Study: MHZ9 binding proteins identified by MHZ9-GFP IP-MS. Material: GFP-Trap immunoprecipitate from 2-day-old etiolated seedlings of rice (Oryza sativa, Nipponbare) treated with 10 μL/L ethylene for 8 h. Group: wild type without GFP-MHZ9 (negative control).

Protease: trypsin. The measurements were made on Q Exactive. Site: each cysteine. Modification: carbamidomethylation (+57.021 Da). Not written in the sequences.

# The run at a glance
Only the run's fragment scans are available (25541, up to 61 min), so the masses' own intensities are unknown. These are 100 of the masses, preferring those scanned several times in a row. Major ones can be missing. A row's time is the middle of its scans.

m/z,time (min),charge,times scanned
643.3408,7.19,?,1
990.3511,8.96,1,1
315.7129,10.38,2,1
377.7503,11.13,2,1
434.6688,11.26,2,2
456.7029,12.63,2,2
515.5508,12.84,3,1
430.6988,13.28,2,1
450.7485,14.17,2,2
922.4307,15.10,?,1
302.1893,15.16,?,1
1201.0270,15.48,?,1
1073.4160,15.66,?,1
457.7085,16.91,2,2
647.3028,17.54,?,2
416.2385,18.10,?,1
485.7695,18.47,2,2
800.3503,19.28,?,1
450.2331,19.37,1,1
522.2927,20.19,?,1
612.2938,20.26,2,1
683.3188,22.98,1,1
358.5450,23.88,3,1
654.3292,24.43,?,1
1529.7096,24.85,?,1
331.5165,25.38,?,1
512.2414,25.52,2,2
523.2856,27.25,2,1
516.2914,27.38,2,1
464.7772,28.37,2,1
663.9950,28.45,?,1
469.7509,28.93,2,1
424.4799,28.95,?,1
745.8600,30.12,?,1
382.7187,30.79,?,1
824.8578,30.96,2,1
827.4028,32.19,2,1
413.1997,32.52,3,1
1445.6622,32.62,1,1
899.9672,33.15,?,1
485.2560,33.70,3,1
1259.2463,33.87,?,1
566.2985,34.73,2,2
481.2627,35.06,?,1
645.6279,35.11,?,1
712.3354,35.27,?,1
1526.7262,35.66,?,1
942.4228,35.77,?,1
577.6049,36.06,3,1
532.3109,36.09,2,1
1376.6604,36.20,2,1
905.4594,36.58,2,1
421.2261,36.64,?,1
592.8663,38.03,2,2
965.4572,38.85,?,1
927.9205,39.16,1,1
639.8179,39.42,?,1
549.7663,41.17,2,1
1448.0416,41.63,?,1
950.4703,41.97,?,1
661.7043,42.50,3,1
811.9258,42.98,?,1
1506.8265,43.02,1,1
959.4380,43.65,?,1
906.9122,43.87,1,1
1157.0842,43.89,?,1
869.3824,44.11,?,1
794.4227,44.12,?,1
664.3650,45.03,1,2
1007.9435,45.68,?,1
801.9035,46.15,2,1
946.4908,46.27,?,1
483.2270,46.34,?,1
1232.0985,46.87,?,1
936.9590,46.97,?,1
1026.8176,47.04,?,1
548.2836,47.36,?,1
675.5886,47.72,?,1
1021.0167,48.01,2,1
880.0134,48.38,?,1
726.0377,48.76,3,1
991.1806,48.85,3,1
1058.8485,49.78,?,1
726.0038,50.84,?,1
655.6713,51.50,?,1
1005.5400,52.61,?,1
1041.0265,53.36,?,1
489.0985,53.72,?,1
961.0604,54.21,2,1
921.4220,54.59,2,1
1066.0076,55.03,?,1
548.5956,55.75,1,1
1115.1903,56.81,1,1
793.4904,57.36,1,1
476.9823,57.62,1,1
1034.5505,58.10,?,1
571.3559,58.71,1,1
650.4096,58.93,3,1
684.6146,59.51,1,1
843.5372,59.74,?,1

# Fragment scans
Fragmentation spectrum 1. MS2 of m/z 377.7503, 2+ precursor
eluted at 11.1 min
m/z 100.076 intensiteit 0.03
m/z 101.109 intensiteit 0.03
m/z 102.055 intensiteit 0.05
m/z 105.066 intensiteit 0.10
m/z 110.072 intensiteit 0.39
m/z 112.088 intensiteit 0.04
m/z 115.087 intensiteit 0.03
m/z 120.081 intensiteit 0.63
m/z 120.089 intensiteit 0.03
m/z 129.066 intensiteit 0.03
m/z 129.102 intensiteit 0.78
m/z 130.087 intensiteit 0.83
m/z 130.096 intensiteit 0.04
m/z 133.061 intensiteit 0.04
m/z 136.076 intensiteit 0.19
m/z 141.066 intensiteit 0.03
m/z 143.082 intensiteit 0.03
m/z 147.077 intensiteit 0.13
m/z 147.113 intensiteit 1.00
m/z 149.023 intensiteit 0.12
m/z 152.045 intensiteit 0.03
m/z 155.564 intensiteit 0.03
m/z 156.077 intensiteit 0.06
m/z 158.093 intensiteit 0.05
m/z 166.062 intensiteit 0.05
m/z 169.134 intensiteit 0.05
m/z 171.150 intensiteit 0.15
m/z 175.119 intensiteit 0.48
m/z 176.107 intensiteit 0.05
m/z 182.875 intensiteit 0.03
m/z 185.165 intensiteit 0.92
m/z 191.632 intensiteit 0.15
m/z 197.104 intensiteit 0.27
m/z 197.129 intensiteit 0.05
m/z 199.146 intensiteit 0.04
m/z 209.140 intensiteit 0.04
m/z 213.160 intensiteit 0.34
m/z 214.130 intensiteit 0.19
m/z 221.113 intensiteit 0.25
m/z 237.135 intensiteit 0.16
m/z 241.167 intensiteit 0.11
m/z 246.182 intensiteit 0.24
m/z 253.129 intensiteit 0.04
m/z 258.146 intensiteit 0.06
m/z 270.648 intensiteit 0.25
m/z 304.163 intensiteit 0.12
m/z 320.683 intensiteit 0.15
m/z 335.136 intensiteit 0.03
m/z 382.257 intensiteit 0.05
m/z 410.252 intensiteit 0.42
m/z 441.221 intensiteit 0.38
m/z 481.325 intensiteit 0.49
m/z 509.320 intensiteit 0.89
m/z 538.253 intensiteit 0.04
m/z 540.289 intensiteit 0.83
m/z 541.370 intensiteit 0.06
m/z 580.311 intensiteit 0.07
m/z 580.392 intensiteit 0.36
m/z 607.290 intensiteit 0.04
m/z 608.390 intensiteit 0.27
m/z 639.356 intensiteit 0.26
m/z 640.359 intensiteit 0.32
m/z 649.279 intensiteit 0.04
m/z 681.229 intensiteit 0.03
Assigned peaks: {"y(1) +K": 147.113, "y(2) +V": 246.182, "y(5) +PVV": 541.370, "b(2) +GR": 214.130, "b(4) +PV": 410.252, "b(5) +V": 509.320, "b(6) +V": 608.390, "y(1)-H2O": 129.102, "y(1)-NH3": 130.087, "b(2)-NH3": 197.104, "a(4)": 382.257, "a(5)": 481.325, "a(6)": 580.392, "immonium K": 101.109, "immonium R-NH3": 112.088}
Top candidate: GRPVVVK (0.80)
Source protein: OSJNBa0053B21.10 protein (OSJNBa0053B21.10, Q7XKR1), if the peptide is right

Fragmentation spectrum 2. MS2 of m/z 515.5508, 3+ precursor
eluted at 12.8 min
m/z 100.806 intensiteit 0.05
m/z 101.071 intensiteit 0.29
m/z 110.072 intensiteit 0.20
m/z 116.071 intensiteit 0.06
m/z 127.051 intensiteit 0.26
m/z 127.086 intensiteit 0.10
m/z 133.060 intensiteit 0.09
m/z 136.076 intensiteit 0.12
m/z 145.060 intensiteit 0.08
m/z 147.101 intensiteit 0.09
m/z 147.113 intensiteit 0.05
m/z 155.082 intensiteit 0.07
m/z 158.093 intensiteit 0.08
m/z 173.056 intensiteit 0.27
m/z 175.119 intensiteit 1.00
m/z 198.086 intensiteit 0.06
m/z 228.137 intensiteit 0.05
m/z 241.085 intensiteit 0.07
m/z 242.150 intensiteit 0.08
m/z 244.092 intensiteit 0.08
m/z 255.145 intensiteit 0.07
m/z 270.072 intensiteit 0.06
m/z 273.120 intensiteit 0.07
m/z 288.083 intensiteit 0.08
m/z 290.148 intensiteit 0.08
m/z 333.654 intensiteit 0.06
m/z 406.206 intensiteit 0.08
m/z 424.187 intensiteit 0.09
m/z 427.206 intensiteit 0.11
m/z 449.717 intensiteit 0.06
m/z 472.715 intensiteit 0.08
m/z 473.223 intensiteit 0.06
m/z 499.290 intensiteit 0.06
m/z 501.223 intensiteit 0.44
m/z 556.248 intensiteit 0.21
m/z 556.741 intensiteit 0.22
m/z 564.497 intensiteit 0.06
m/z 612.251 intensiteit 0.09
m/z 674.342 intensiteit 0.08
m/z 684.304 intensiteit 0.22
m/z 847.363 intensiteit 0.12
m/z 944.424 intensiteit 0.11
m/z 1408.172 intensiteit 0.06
Assigned peaks: {"y(1) +R": 175.119, "y(2) +D": 290.148, "y(3) +H": 427.206, "y(4) +E": 556.248, "y(5) +Q": 684.304, "y(6) +Y": 847.363, "y(6)++": 424.187, "y(7) +P": 944.424, "y(7)++": 472.715, "y(8)++ +G": 501.223, "b(2) +GD": 173.056, "b(3) +D": 288.083, "y(1)-NH3": 158.093, "y(2)-NH3": 273.120, "y(5)-H2O++": 333.654, "y(9)-NH3++": 556.741, "b(3)-H2O": 270.072, "a(2)": 145.060, "int(GP-CO)": 127.086, "int(GP)": 155.082, "int(DQ)": 244.092, "immonium Q": 101.071, "immonium H": 110.072, "immonium Y": 136.076}
Top candidate: GDDQQGPYQEHDR (0.99)
Source protein: Linoleate 9S-lipoxygenase 2 (LOX1.1, P29250)

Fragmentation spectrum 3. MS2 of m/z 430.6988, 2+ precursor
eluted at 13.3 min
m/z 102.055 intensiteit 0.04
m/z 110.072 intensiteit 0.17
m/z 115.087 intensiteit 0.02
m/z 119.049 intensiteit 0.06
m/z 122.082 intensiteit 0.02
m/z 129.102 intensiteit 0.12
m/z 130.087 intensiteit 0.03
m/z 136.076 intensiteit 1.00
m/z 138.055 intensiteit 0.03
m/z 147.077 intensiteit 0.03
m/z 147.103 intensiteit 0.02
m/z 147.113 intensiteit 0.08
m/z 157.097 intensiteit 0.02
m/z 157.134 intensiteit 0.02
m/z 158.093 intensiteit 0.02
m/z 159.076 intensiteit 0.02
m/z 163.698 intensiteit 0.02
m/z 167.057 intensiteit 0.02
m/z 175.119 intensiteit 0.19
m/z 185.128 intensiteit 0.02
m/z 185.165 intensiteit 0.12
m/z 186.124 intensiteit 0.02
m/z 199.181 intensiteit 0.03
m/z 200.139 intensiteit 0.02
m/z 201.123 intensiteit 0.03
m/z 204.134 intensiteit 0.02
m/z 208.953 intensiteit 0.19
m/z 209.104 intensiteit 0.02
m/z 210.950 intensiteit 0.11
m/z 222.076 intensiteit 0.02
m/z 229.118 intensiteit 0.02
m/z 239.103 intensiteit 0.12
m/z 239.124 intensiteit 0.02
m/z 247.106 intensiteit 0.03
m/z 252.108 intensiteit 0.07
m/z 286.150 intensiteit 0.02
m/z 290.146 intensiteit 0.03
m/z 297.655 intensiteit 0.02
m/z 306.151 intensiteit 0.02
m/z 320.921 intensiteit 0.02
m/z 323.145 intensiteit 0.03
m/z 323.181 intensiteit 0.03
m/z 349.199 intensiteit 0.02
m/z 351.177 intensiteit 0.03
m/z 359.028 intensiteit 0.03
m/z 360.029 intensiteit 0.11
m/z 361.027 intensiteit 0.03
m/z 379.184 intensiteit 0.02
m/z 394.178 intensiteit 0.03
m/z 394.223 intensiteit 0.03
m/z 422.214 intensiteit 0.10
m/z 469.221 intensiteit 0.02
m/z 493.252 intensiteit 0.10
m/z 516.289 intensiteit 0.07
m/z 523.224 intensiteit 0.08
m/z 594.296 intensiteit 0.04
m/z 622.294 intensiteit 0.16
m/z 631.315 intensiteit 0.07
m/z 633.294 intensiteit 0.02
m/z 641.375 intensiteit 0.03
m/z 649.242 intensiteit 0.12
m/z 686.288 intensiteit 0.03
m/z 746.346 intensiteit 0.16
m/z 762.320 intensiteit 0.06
Assigned peaks: {"y(2) +YG": 239.103, "b(2) +VG": 157.097, "b(4) +GH": 351.177, "b(5) +A": 422.214, "b(6) +A": 493.252, "b(7) +E": 622.294, "y(7)-H2O": 686.288, "a(2)": 129.102, "a(3)": 186.124, "a(4)": 323.181, "a(5)": 394.223, "a(7)": 594.296, "int(HA)": 209.104, "int(GGH)": 252.108, "int(GGHA)": 323.145, "immonium E": 102.055, "immonium H": 110.072, "immonium Y": 136.076}
Top candidate: VGGHAAEYG (0.95)
Source protein: Hemoglobin subunit alpha (HBA, P01966, Bos taurus) (or a close relative), a common contaminant

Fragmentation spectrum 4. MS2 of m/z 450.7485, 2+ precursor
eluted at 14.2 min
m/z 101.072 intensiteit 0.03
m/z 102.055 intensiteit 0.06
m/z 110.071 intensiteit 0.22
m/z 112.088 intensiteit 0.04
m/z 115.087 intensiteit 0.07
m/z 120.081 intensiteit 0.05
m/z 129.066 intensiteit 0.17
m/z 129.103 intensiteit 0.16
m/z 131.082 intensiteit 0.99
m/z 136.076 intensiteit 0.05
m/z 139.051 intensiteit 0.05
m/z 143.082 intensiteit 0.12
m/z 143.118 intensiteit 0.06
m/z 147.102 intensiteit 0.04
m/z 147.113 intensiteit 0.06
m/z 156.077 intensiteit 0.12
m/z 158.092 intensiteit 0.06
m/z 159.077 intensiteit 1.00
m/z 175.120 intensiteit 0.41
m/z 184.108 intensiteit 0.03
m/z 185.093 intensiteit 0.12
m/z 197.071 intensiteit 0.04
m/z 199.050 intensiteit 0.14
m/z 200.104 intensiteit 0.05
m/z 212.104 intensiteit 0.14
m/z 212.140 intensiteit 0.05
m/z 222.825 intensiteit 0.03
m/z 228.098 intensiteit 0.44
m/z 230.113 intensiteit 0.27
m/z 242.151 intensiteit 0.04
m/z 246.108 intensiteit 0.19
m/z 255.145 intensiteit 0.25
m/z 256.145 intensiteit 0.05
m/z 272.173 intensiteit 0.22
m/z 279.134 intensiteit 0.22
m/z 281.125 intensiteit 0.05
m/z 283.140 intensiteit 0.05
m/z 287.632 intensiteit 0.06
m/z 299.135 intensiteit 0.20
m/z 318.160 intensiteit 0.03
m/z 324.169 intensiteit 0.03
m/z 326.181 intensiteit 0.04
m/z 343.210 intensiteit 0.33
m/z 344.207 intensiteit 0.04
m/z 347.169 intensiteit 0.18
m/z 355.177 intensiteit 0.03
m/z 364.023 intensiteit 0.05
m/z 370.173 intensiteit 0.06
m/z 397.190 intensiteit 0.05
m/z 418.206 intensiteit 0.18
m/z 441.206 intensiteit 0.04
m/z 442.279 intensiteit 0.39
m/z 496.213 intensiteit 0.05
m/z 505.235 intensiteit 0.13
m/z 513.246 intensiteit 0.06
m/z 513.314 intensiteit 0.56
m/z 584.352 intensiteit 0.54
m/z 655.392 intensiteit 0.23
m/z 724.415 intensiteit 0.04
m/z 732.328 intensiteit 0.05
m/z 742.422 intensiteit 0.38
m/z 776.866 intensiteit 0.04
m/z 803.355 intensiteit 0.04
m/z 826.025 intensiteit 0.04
Assigned peaks: {"y(1) +R": 175.120, "y(2) +P": 272.173, "y(3) +A": 343.210, "y(4) +V": 442.279, "y(5) +A": 513.314, "y(6) +A": 584.352, "y(7) +A": 655.392, "y(8) +S": 742.422, "b(2) +SA": 159.077, "b(3) +S": 246.108, "y(1)-NH3": 158.092, "y(2)-NH3": 255.145, "y(3)-NH3": 326.181, "y(8)-H2O": 724.415, "b(3)-H2O": 228.098, "b(4)-H2O": 299.135, "b(5)-H2O": 370.173, "b(6)-H2O": 441.206, "a(2)": 131.082, "int(AA-CO)": 115.087, "int(AA)": 143.082, "int(ASA-H2O)": 212.104, "int(ASA)": 230.113, "int(AAV)": 242.151, "immonium R-NH3": 112.088}
Top candidate: SASAAAVAPR (0.99)
Source protein: 3-oxoacyl-[acyl-carrier-protein] synthase (Os06g0196600, A0A0P0WU44)

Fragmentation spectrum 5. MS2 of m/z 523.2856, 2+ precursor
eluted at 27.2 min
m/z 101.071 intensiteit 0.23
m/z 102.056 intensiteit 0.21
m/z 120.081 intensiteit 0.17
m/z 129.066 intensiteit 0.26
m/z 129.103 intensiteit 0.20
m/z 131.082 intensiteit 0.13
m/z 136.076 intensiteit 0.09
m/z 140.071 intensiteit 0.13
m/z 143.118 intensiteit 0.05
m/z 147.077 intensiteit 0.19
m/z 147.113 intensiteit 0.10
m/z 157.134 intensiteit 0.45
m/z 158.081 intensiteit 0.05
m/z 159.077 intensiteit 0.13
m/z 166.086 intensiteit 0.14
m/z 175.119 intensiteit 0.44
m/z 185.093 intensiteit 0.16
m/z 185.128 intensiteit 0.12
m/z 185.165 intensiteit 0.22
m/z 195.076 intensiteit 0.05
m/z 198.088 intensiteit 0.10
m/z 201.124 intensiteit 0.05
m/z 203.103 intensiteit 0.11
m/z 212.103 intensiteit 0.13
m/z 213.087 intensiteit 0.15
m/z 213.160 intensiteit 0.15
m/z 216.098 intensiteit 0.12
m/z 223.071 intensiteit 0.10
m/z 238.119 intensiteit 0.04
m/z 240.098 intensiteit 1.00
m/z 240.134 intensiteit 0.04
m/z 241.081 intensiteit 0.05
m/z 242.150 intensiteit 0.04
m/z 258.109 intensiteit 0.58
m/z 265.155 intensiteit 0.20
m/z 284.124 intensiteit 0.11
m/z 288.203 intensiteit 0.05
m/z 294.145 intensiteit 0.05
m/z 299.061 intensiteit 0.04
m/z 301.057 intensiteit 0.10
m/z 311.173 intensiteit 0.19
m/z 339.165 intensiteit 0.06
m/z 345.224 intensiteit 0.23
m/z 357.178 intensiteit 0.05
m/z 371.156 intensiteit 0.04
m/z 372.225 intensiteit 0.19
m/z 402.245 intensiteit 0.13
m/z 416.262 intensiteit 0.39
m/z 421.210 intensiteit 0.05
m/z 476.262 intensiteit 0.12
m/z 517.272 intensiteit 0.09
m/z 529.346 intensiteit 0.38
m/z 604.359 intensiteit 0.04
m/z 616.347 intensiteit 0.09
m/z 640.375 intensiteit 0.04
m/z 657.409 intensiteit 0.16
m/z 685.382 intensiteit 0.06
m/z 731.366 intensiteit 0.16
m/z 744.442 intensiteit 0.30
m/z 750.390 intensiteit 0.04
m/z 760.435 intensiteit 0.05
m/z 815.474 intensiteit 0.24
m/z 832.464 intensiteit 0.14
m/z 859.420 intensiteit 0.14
Assigned peaks: {"y(1) +R": 175.119, "y(2) +I": 288.203, "y(3) +G": 345.224, "y(4) +A": 416.262, "y(5) +I": 529.346, "y(6) +Q": 657.409, "y(7) +S": 744.442, "y(8) +A": 815.474, "y(6)-NH3": 640.375, "b(2)-H2O": 213.087, "b(3)-H2O": 284.124, "b(4)-H2O": 371.156, "a(1)": 102.056, "a(2)": 203.103, "int(IAG)": 242.150, "immonium Q": 101.071}
Top candidate: ETASQIAGIR (0.99)
Source protein: AB hydrolase-1 domain-containing protein (OsJ_20234, B9FRN8)

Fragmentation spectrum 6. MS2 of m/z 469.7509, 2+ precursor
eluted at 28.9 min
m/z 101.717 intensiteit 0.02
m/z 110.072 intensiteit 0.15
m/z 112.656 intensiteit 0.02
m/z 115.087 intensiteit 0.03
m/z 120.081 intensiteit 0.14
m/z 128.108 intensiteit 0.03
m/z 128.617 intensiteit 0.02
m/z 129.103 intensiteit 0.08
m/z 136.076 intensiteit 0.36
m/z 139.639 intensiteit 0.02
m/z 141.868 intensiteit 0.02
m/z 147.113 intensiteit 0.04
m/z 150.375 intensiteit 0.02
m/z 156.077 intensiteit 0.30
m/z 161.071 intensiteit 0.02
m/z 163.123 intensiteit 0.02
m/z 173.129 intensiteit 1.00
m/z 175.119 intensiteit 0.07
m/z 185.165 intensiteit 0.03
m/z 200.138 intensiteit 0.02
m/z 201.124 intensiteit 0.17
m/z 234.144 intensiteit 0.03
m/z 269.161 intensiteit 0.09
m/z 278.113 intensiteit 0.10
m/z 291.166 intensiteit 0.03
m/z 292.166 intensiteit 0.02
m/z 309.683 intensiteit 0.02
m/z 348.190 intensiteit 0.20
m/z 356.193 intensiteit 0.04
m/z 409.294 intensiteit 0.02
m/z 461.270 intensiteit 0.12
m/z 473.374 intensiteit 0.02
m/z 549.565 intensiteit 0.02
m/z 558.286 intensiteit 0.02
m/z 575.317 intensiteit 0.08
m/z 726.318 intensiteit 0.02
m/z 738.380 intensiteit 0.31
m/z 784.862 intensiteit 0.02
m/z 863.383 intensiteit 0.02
Assigned peaks: {"y(1) +K": 147.113, "y(2) +S": 234.144, "y(3) +G": 291.166, "y(4) +G": 348.190, "y(5) +L": 461.270, "y(6) +N": 575.317, "y(7) +Y": 738.380, "b(2) +SL": 201.124, "y(1)-H2O": 129.103, "y(6)-NH3": 558.286, "a(2)": 173.129, "int(YN)": 278.113, "immonium Y": 136.076}
Top candidate: SLYNLGGSK (0.99)
Source protein: Keratin, type II cytoskeletal 5 (KRT5, P13647, Homo sapiens) (or a close relative), a common contaminant

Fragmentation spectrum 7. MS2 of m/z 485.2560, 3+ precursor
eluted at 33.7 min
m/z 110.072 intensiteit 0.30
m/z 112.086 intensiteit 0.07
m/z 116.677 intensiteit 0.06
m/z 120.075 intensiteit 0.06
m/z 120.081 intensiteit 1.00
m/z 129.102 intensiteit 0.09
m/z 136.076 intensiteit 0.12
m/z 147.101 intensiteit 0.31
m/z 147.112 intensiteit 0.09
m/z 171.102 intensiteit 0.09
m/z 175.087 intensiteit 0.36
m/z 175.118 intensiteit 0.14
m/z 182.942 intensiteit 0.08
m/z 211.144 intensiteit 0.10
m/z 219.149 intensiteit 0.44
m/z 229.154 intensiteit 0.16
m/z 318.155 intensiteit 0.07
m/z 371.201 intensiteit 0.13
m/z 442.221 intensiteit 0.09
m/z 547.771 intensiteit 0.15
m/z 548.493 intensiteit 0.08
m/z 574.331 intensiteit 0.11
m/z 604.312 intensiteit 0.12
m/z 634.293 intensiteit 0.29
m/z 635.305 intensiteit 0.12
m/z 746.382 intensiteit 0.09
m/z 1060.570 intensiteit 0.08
Assigned peaks: {"y(1) +R": 175.118, "y(6)": 574.331, "y(8) +GD": 746.382, "y(9)++ +H": 442.221, "y(12)++ +GGP": 547.771, "y(13)++ +I": 604.312, "a(2)": 219.149, "immonium H": 110.072, "immonium R-NH3": 112.086, "immonium F": 120.081}
Top candidate: FVIGGPHGDAGLTGR (0.90)
Source protein: S-adenosylmethionine synthase 1 (SAM1, Q0DKY4) (or a close relative)

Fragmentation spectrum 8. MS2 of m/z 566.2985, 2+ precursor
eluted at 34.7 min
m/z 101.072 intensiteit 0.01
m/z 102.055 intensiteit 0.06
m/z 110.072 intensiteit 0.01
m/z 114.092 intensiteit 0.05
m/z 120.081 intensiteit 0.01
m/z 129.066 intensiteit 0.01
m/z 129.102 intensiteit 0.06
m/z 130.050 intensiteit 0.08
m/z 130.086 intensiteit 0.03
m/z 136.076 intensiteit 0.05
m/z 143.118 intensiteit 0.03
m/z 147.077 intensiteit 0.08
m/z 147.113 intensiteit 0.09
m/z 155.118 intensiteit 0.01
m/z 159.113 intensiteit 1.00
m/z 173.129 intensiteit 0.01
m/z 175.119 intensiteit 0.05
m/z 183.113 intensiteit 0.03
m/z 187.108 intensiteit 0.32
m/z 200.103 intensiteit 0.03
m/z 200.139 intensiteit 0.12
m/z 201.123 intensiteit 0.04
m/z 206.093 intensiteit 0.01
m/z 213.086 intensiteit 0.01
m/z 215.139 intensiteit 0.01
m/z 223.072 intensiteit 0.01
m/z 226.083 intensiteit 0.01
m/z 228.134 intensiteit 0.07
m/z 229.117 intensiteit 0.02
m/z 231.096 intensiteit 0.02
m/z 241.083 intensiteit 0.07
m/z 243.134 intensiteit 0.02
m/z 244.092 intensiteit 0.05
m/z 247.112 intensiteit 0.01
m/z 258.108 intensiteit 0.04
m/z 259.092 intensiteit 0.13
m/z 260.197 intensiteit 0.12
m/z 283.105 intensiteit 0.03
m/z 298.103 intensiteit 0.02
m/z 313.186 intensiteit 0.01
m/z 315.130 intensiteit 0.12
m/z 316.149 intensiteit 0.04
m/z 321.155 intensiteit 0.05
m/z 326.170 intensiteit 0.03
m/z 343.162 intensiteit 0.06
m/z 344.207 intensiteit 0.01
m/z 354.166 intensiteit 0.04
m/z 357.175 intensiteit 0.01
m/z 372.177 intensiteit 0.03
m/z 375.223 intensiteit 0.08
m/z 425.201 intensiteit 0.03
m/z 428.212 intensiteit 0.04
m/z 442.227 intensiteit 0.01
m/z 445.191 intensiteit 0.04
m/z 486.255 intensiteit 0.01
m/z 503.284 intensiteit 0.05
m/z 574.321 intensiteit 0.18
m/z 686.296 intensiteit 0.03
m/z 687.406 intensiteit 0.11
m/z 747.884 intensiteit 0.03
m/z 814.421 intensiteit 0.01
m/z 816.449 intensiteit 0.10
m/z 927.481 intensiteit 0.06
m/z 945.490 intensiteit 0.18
Assigned peaks: {"y(1) +K": 147.113, "y(2) +I": 260.197, "y(3) +D": 375.223, "y(4) +Q": 503.284, "y(5) +A": 574.321, "y(6) +I": 687.406, "y(6)++": 344.207, "y(7) +E": 816.449, "y(8) +E": 945.490, "b(2) +SV": 187.108, "b(3) +E": 316.149, "b(4) +E": 445.191, "y(1)-H2O": 129.102, "y(1)-NH3": 130.086, "y(4)-NH3": 486.255, "y(8)-H2O": 927.481, "a(2)": 159.113, "int(AQ)": 200.103, "int(VE-CO)": 201.123, "int(EI-CO)": 215.139, "int(VE)": 229.117, "int(EE-CO)": 231.096, "int(EE-H2O)": 241.083, "int(EI)": 243.134, "int(QD)": 244.092, "int(EE)": 259.092, "int(IAQ)": 313.186, "int(AQD)": 315.130, "int(EEI-H2O)": 354.166, "int(QDI)": 357.175, "int(EEI)": 372.177, "int(IAQD)": 428.212, "int(EIAQ)": 442.227, "immonium Q": 101.072, "immonium E": 102.055}
Top candidate: SVEEIAQDIK (0.99)
Source protein: ATP-dependent Clp protease proteolytic subunit (Os01g0271400, Q0JNQ7)

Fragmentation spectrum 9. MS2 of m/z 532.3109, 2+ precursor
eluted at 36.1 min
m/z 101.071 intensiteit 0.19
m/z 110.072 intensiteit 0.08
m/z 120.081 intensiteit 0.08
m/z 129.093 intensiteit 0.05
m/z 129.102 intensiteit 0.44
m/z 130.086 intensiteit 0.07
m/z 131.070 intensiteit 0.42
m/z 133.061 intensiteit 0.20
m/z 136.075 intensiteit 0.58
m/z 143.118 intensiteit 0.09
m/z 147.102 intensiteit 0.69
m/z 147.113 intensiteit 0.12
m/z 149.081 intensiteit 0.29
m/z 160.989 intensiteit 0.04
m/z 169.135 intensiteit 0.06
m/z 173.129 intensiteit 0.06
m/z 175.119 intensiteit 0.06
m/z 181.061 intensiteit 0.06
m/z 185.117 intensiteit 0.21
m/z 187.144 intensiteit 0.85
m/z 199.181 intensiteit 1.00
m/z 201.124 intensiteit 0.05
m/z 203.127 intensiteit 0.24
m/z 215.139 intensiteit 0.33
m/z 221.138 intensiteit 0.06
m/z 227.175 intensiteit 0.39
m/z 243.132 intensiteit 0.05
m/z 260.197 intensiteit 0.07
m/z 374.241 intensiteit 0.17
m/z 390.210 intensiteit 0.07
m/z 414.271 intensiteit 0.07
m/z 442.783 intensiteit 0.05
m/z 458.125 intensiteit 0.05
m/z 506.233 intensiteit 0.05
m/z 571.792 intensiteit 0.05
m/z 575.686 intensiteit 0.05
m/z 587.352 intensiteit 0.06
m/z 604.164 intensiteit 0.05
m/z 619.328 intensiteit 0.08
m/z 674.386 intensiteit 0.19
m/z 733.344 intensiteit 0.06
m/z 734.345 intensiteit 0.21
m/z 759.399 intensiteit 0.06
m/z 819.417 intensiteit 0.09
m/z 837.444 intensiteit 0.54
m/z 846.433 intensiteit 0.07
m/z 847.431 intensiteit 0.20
Assigned peaks: {"y(1) +K": 147.113, "y(2) +L": 260.197, "y(3) +N": 374.241, "y(5) +NV": 587.352, "y(6) +S": 674.386, "y(7) +Y": 837.444, "b(2) +LL": 227.175, "y(1)-H2O": 129.102, "y(1)-NH3": 130.086, "a(2)": 199.181, "immonium Y": 136.075}
Top candidate: LLYSNVNLK (0.99)
Source protein: DNA damage-binding protein 1 (DBB1, Q6L4S0)

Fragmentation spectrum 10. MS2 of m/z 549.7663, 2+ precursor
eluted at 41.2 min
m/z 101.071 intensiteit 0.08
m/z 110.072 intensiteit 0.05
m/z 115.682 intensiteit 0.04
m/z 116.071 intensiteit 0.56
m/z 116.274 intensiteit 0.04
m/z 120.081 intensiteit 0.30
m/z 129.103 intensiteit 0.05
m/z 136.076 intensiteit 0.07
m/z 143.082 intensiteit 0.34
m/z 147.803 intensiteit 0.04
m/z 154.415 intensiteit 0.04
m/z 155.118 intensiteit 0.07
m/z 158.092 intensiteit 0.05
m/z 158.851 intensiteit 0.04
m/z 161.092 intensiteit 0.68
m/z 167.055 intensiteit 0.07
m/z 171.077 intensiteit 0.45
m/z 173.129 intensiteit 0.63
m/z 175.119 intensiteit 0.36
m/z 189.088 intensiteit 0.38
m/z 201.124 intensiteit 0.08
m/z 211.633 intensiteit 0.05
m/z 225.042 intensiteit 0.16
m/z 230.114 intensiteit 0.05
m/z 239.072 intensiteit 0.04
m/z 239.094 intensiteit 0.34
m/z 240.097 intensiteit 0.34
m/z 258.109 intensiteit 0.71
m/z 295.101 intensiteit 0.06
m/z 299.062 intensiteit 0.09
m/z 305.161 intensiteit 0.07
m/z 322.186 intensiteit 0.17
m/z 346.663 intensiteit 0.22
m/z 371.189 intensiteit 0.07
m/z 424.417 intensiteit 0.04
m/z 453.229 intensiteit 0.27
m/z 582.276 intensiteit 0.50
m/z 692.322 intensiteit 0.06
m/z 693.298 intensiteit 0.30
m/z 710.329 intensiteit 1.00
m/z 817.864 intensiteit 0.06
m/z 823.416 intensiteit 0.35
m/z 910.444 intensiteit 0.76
Assigned peaks: {"y(1) +R": 175.119, "y(2) +F": 322.186, "y(3) +M": 453.229, "y(4) +E": 582.276, "y(5) +Q": 710.329, "y(6) +I": 823.416, "y(7) +S": 910.444, "b(2) +ST": 189.088, "y(1)-NH3": 158.092, "y(2)-NH3": 305.161, "y(5)-H2O": 692.322, "y(5)-NH3": 693.298, "y(5)-H2O++": 346.663, "b(2)-H2O": 171.077, "b(3)-H2O": 258.109, "b(4)-H2O": 371.189, "a(2)": 161.092, "int(SI-CO)": 173.129, "int(SI)": 201.124, "immonium Q": 101.071, "immonium F": 120.081}
Top candidate: STSIQEMFR (0.99)
Source protein: Tubulin beta-1 chain (TUBB1, Q43594) (or a close relative)

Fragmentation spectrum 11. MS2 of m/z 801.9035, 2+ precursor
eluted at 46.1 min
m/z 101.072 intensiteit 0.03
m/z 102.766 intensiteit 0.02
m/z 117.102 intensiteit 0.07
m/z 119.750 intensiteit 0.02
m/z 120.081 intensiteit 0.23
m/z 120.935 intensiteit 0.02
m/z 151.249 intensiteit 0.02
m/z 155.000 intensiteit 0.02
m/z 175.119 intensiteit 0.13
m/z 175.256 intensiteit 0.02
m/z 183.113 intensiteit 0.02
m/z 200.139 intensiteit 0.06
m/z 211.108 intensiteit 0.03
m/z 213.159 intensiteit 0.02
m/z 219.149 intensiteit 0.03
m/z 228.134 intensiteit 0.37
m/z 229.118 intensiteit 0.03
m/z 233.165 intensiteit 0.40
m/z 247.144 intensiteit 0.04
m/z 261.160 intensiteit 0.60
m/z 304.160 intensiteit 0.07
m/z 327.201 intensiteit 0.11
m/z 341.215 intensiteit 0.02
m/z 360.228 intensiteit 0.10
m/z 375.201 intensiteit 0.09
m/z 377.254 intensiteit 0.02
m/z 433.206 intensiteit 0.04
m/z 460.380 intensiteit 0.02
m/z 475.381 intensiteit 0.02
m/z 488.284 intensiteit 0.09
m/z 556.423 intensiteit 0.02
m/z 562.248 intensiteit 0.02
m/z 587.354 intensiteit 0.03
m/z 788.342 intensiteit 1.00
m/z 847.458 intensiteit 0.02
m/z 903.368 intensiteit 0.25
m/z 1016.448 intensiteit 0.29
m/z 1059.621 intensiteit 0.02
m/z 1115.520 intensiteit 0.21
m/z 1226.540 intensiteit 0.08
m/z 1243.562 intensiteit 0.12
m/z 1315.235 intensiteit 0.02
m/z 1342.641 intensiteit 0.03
Assigned peaks: {"y(1) +R": 175.119, "y(2) +E": 304.160, "y(3) +E": 433.206, "y(4) +E": 562.248, "y(6) +PE": 788.342, "y(7) +D": 903.368, "y(8) +I": 1016.448, "y(9) +V": 1115.520, "y(10) +Q": 1243.562, "y(11) +V": 1342.641, "b(2) +LF": 261.160, "b(3) +V": 360.228, "b(4) +Q": 488.284, "b(5) +V": 587.354, "y(10)-NH3": 1226.540, "a(2)": 233.165, "int(VQ-CO)": 200.139, "int(VI)": 213.159, "int(FV-CO)": 219.149, "int(VQ)": 228.134, "int(ID)": 229.118, "int(FV)": 247.144, "int(VQV)": 327.201, "int(QVI)": 341.215, "int(FVQ)": 375.201, "immonium Q": 101.072, "immonium F": 120.081}
Top candidate: LFVQVIDPEEEER (0.99)
Source protein: Catalase isozyme A (CATA, Q0E4K1)

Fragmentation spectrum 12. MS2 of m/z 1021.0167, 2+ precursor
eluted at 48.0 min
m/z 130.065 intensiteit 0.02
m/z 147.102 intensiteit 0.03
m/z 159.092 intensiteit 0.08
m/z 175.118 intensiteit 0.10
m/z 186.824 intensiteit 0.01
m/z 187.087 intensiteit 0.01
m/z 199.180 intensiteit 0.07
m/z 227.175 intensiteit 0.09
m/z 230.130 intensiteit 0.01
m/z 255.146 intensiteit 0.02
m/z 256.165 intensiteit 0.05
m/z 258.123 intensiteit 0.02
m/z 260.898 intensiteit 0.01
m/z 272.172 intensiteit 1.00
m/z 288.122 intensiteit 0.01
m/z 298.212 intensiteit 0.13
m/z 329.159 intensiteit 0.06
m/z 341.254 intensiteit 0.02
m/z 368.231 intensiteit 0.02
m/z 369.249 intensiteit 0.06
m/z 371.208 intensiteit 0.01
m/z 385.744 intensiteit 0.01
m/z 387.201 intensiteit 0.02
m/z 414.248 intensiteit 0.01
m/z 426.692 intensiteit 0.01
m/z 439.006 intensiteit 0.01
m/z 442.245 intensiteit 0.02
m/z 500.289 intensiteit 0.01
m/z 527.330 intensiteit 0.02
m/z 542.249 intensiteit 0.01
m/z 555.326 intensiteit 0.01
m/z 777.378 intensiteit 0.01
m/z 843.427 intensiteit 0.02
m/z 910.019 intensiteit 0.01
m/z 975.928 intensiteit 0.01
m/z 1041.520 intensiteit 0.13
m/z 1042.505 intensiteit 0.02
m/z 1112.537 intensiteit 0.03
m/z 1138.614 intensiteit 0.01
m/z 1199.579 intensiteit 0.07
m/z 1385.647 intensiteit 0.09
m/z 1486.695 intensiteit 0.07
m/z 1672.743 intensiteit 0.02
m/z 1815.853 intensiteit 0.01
Assigned peaks: {"y(1) +R": 175.118, "y(2) +P": 272.172, "y(3) +D": 387.201, "y(4) +I": 500.289, "y(7) +DLD": 843.427, "y(9) +PT": 1041.520, "y(10) +A": 1112.537, "y(11) +S": 1199.579, "y(13) +GE": 1385.647, "y(14) +T": 1486.695, "b(2) +IL": 227.175, "b(3) +A": 298.212, "b(4) +A": 369.249, "b(5) +W": 555.326, "y(2)-NH3": 255.146, "a(2)": 199.180, "a(4)": 341.254, "a(5)": 527.330, "int(AW-CO)": 230.130, "int(LAA)": 256.165, "int(AW)": 258.123, "int(AAW)": 329.159, "int(LAAW)": 442.245, "immonium W": 159.092}
Top candidate: ILAAWTGESAPTDLDIDPR (0.99)
Source protein: Os02g0779200 protein (Os02g0779200, Q0DX23)

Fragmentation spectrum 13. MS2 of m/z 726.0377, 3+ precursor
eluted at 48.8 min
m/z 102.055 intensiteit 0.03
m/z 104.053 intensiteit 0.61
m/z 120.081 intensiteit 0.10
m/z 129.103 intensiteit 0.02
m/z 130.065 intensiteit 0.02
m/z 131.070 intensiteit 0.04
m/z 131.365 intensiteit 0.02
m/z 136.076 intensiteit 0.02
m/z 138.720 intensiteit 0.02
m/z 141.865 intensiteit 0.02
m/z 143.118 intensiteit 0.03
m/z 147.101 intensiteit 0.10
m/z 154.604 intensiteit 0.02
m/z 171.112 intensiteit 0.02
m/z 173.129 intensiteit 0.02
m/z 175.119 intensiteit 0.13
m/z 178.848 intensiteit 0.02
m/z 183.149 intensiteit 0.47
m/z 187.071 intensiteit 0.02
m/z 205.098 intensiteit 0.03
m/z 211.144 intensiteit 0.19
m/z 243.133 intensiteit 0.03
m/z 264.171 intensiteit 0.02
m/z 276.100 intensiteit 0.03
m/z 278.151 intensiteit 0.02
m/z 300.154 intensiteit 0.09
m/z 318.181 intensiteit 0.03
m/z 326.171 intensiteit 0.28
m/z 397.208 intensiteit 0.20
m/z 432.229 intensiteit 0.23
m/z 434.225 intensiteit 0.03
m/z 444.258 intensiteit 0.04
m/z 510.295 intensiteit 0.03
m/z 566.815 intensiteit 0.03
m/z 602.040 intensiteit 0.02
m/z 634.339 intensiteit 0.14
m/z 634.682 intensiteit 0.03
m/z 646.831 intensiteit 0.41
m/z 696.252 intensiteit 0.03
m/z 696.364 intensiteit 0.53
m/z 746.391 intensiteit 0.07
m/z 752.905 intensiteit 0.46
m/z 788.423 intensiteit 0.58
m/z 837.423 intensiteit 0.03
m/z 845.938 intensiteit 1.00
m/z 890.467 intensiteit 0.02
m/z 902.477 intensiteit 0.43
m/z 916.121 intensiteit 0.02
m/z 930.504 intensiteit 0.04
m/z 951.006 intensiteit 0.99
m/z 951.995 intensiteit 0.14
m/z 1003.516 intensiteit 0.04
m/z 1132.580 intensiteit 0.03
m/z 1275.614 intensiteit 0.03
Assigned peaks: {"y(1) +R": 175.119, "y(4) +PTA": 444.258, "y(10)++": 566.815, "y(11)++ +C": 646.831, "y(12)++ +V": 696.364, "y(13)++ +L": 752.905, "y(14)++ +A": 788.423, "y(15)++ +D": 845.938, "y(16)++ +L": 902.477, "y(17)++ +P": 951.006, "y(17)+++": 634.339, "b(3) +SGM": 276.100, "y(6)-NH3": 746.391, "y(11)-NH3": 1275.614, "y(15)-NH3++": 837.423, "int(PL-CO)": 183.149, "int(DA)": 187.071, "int(PL)": 211.144, "int(LDA)": 300.154, "int(PLD)": 326.171, "int(PLDA)": 397.208, "int(PLDAL)": 510.295, "immonium M": 104.053, "immonium Y": 136.076}
Top candidate: SGMPLDALVCNAAIYRPTAR (0.99)
Source protein: Protochlorophyllide reductase A, chloroplastic (PORA, Q7XKF3)

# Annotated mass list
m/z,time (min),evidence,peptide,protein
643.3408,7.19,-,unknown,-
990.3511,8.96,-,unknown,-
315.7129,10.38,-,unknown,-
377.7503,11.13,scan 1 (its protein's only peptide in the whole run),GRPVVVK (uncertain),"OSJNBa0053B21.10 protein (Q7XKR1), if the peptide is right (rests on one peptide)"
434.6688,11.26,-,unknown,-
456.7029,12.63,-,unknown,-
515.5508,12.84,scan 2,GDDQQGPYQEHDR,LOX1.1
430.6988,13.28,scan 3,VGGHAAEYG,"HBA of Bos taurus (or a close relative), a contaminant"
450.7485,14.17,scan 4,SASAAAVAPR,3-oxoacyl-[acyl-carrier-protein] synthase (A0A0P0WU44)
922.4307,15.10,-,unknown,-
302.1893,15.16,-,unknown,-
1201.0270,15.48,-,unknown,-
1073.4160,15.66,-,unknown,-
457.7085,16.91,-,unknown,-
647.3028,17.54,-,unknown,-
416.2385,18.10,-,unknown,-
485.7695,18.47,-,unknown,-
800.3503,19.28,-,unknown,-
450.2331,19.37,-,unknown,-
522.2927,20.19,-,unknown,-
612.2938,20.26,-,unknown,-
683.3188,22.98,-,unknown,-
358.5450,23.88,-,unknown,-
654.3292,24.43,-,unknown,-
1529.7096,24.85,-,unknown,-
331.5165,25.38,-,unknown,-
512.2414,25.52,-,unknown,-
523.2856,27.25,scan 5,ETASQIAGIR,AB hydrolase-1 domain-containing protein (B9FRN8)
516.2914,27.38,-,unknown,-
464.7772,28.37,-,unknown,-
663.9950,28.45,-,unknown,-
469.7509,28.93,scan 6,SLYNLGGSK,"KRT5 of Homo sapiens (or a close relative), a contaminant"
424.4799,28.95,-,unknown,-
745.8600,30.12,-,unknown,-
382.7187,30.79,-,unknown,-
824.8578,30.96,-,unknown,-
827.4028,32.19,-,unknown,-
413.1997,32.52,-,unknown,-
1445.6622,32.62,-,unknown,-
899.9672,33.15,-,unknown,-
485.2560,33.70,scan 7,FVIGGPHGDAGLTGR,SAM1 (or a close relative)
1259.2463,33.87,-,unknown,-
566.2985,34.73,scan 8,SVEEIAQDIK,ATP-dependent Clp protease proteolytic subunit (Q0JNQ7)
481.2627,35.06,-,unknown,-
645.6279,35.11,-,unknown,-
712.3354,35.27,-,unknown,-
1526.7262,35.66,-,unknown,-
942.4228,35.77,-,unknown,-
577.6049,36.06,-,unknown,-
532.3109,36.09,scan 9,LLYSNVNLK,DBB1
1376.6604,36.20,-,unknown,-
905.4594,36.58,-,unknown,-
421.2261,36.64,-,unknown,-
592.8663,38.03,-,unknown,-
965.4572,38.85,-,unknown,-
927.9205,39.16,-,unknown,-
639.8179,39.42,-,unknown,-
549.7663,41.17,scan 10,STSIQEMFR,TUBB1 (or a close relative)
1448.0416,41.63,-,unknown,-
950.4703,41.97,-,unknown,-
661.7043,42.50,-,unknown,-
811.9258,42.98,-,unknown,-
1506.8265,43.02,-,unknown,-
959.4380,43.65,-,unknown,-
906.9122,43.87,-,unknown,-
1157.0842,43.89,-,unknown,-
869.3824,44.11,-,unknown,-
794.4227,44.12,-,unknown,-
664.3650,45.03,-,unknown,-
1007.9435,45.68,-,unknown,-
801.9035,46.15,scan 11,LFVQVIDPEEEER,CATA
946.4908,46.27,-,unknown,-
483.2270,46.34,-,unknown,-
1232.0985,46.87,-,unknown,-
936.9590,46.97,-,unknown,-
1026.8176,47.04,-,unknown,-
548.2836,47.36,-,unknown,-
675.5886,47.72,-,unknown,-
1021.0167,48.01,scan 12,ILAAWTGESAPTDLDIDPR,Os02g0779200 protein (Q0DX23)
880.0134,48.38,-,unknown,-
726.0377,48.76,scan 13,SGMPLDALVCNAAIYRPTAR,PORA
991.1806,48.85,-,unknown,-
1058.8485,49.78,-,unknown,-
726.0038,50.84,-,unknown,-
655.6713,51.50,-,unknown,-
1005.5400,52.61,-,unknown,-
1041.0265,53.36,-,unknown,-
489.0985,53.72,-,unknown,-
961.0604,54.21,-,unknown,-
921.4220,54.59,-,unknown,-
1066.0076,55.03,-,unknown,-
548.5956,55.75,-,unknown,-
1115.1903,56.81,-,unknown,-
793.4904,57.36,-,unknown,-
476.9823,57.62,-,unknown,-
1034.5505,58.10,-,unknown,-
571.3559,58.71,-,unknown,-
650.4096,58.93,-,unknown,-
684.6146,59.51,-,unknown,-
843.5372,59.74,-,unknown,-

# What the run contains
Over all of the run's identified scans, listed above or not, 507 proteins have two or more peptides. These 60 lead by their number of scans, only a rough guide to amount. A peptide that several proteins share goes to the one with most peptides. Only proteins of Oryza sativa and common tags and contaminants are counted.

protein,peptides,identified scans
"Albumin (ALB, P02769, Bos taurus), a common contaminant",54,75
"Keratin, type II cytoskeletal 1 (KRT1, P04264, Homo sapiens), a common contaminant",41,52
"Tubulin alpha-2 chain (TUBA, Q53M52)",37,43
"Heat shock cognate 70 kDa protein, putative, expressed (LOC_Os11g47760, Q53NM9)",32,39
"Pyruvate decarboxylase 2 (PDC2, Q10MW3)",25,39
"Phenylalanine ammonia-lyase (PAL, P14717)",36,38
"Trypsin (P00761, Sus scrofa), a common contaminant",21,36
"Tubulin beta-1 chain (TUBB1, Q43594)",25,31
"Keratin, type I cytoskeletal 10 (KRT10, P13645, Homo sapiens), a common contaminant",20,27
"Keratin, type I cytoskeletal 9 (KRT9, P35527, Homo sapiens), a common contaminant",22,25
"Catalase isozyme A (CATA, Q0E4K1)",18,24
"Actin-1 (ACT1, Q10DV7)",19,21
"Expansin-B6 (EXPB6, Q7XCA7)",15,21
"V-type proton ATPase catalytic subunit A (Os06g0662000, Q654B4)",20,20
"Sucrose synthase 1 (SUS1, P31924)",18,20
"Importin-beta N-terminal domain containing protein, expressed (LOC_Os12g38110, Q9ZWR4)",18,20
"Chaperonin 60 beta (Os06g0114000, Q0DF58)",18,20
"60 kDa chaperonin alpha subunit (LOC_Os12g17910, Q2QU06)",18,20
"Purple acid phosphatase (NPP1, Q6ZI95)",16,19
"Clathrin heavy chain 1 (Os11g0104900, Q2RBN7)",17,18
"Keratin, type II cytoskeletal 5 (KRT5, P13647, Homo sapiens), a common contaminant",17,18
"Enolase (ENO1, Q42971)",16,18
"Os09g0249700 protein (Os09g0249700, A3BWG1)",16,18
"Ribulose bisphosphate carboxylase large chain (rbcL, P0C512)",15,18
"AB hydrolase-1 domain-containing protein (OsJ_20234, B9FRN8)",15,18
"Protochlorophyllide reductase A, chloroplastic (PORA, Q7XKF3)",16,17
"ATP-citrate synthase beta chain protein 1 (ACLB-1, Q93VT8)",15,17
"Heat shock 70 kDa protein BIP1 (BIP1, Q6Z7B0)",15,16
"DNA damage-binding protein 1 (DBB1, Q6L4S0)",15,15
"26S proteasome non-ATPase regulatory subunit 2 homolog (Os02g0146700, A0A0P0VET4)",15,15
"Os03g0214600 protein (Os03g0214600, A0A8J8XKV7)",15,15
"14-3-3-like protein GF14-C (GF14C, Q6ZKC0)",14,15
"Annexin (OSJNBa0088M05.15, Q6L4C6)",14,15
"Glyceraldehyde-3-phosphate dehydrogenase 2, cytosolic (GAPC2, Q7FAH2)",13,15
"Os03g0851300 protein (Os03g0851300, A0A0P0W5I1)",13,15
"Keratin, type II cytoskeletal 2 epidermal (KRT2, P35908, Homo sapiens), a common contaminant",13,14
"Os03g0605300 protein (OSJNBa0004G03.20, A3AK96)",12,14
"Sulfite oxidase (Os08g0530400, Q6ZI98)",12,14
"N-acyl-aliphatic-L-amino acid amidohydrolase (P0711H09.5, Q6Z8P2)",11,14
"Exocyst complex component 5 (SEC10, Q2QV94)",13,13
"Dihydrolipoyl dehydrogenase (OsJ_17184, B9FMK1)",13,13
"Elongation factor 2 (Os02g0519900, A3A7F2)",13,13
"Vacuolar proton pump subunit B (OsJ_21740, A3BCW4)",13,13
"Linoleate 9S-lipoxygenase 2 (LOX1.1, P29250)",12,13
"Hornerin (HRNR, Q86YZ3, Homo sapiens), a common contaminant",12,13
"1-Cys peroxiredoxin A (Os07g0638300, P0C5C9)",11,13
"DUF642 domain-containing protein (OsJ_05823, B9F3X8)",11,13
"Heat shock protein 81-3 (HSP81-3, Q07078) (or a close relative)",12,12
"phenylalanine--tRNA ligase (Os05g0558900, Q6AT40)",12,12
"S-adenosylmethionine synthase 1 (SAM1, Q0DKY4)",11,12
"Acylamino-acid-releasing enzyme 1 (Os10g0415600, Q0IXP9)",11,12
"Elongation factor 1-alpha (REFA1, O64937)",11,12
"Polygalacturonase inhibitor 1 (FOR1, Q8GT95)",11,12
"Annexin (Os02g0753800, Q0DXH5)",11,12
"Small ribosomal subunit protein uS2 (Os07g0616600, Q8H3I3)",11,12
"Fructose-bisphosphate aldolase 3, cytoplasmic (FBA3, Q5N725)",11,11
"Protein disulfide isomerase-like 2-1 (PDIL2-1, Q75M08)",11,11
"Pyrophosphate--fructose 6-phosphate 1-phosphotransferase subunit beta (PFP-BETA, A3BA88)",11,11
"OSJNBa0027P08.4 protein (Os04g0444600, A3AU72)",11,11
"ATP-citrate synthase alpha chain protein 3 (ACLA-3, Q2QNG7)",10,11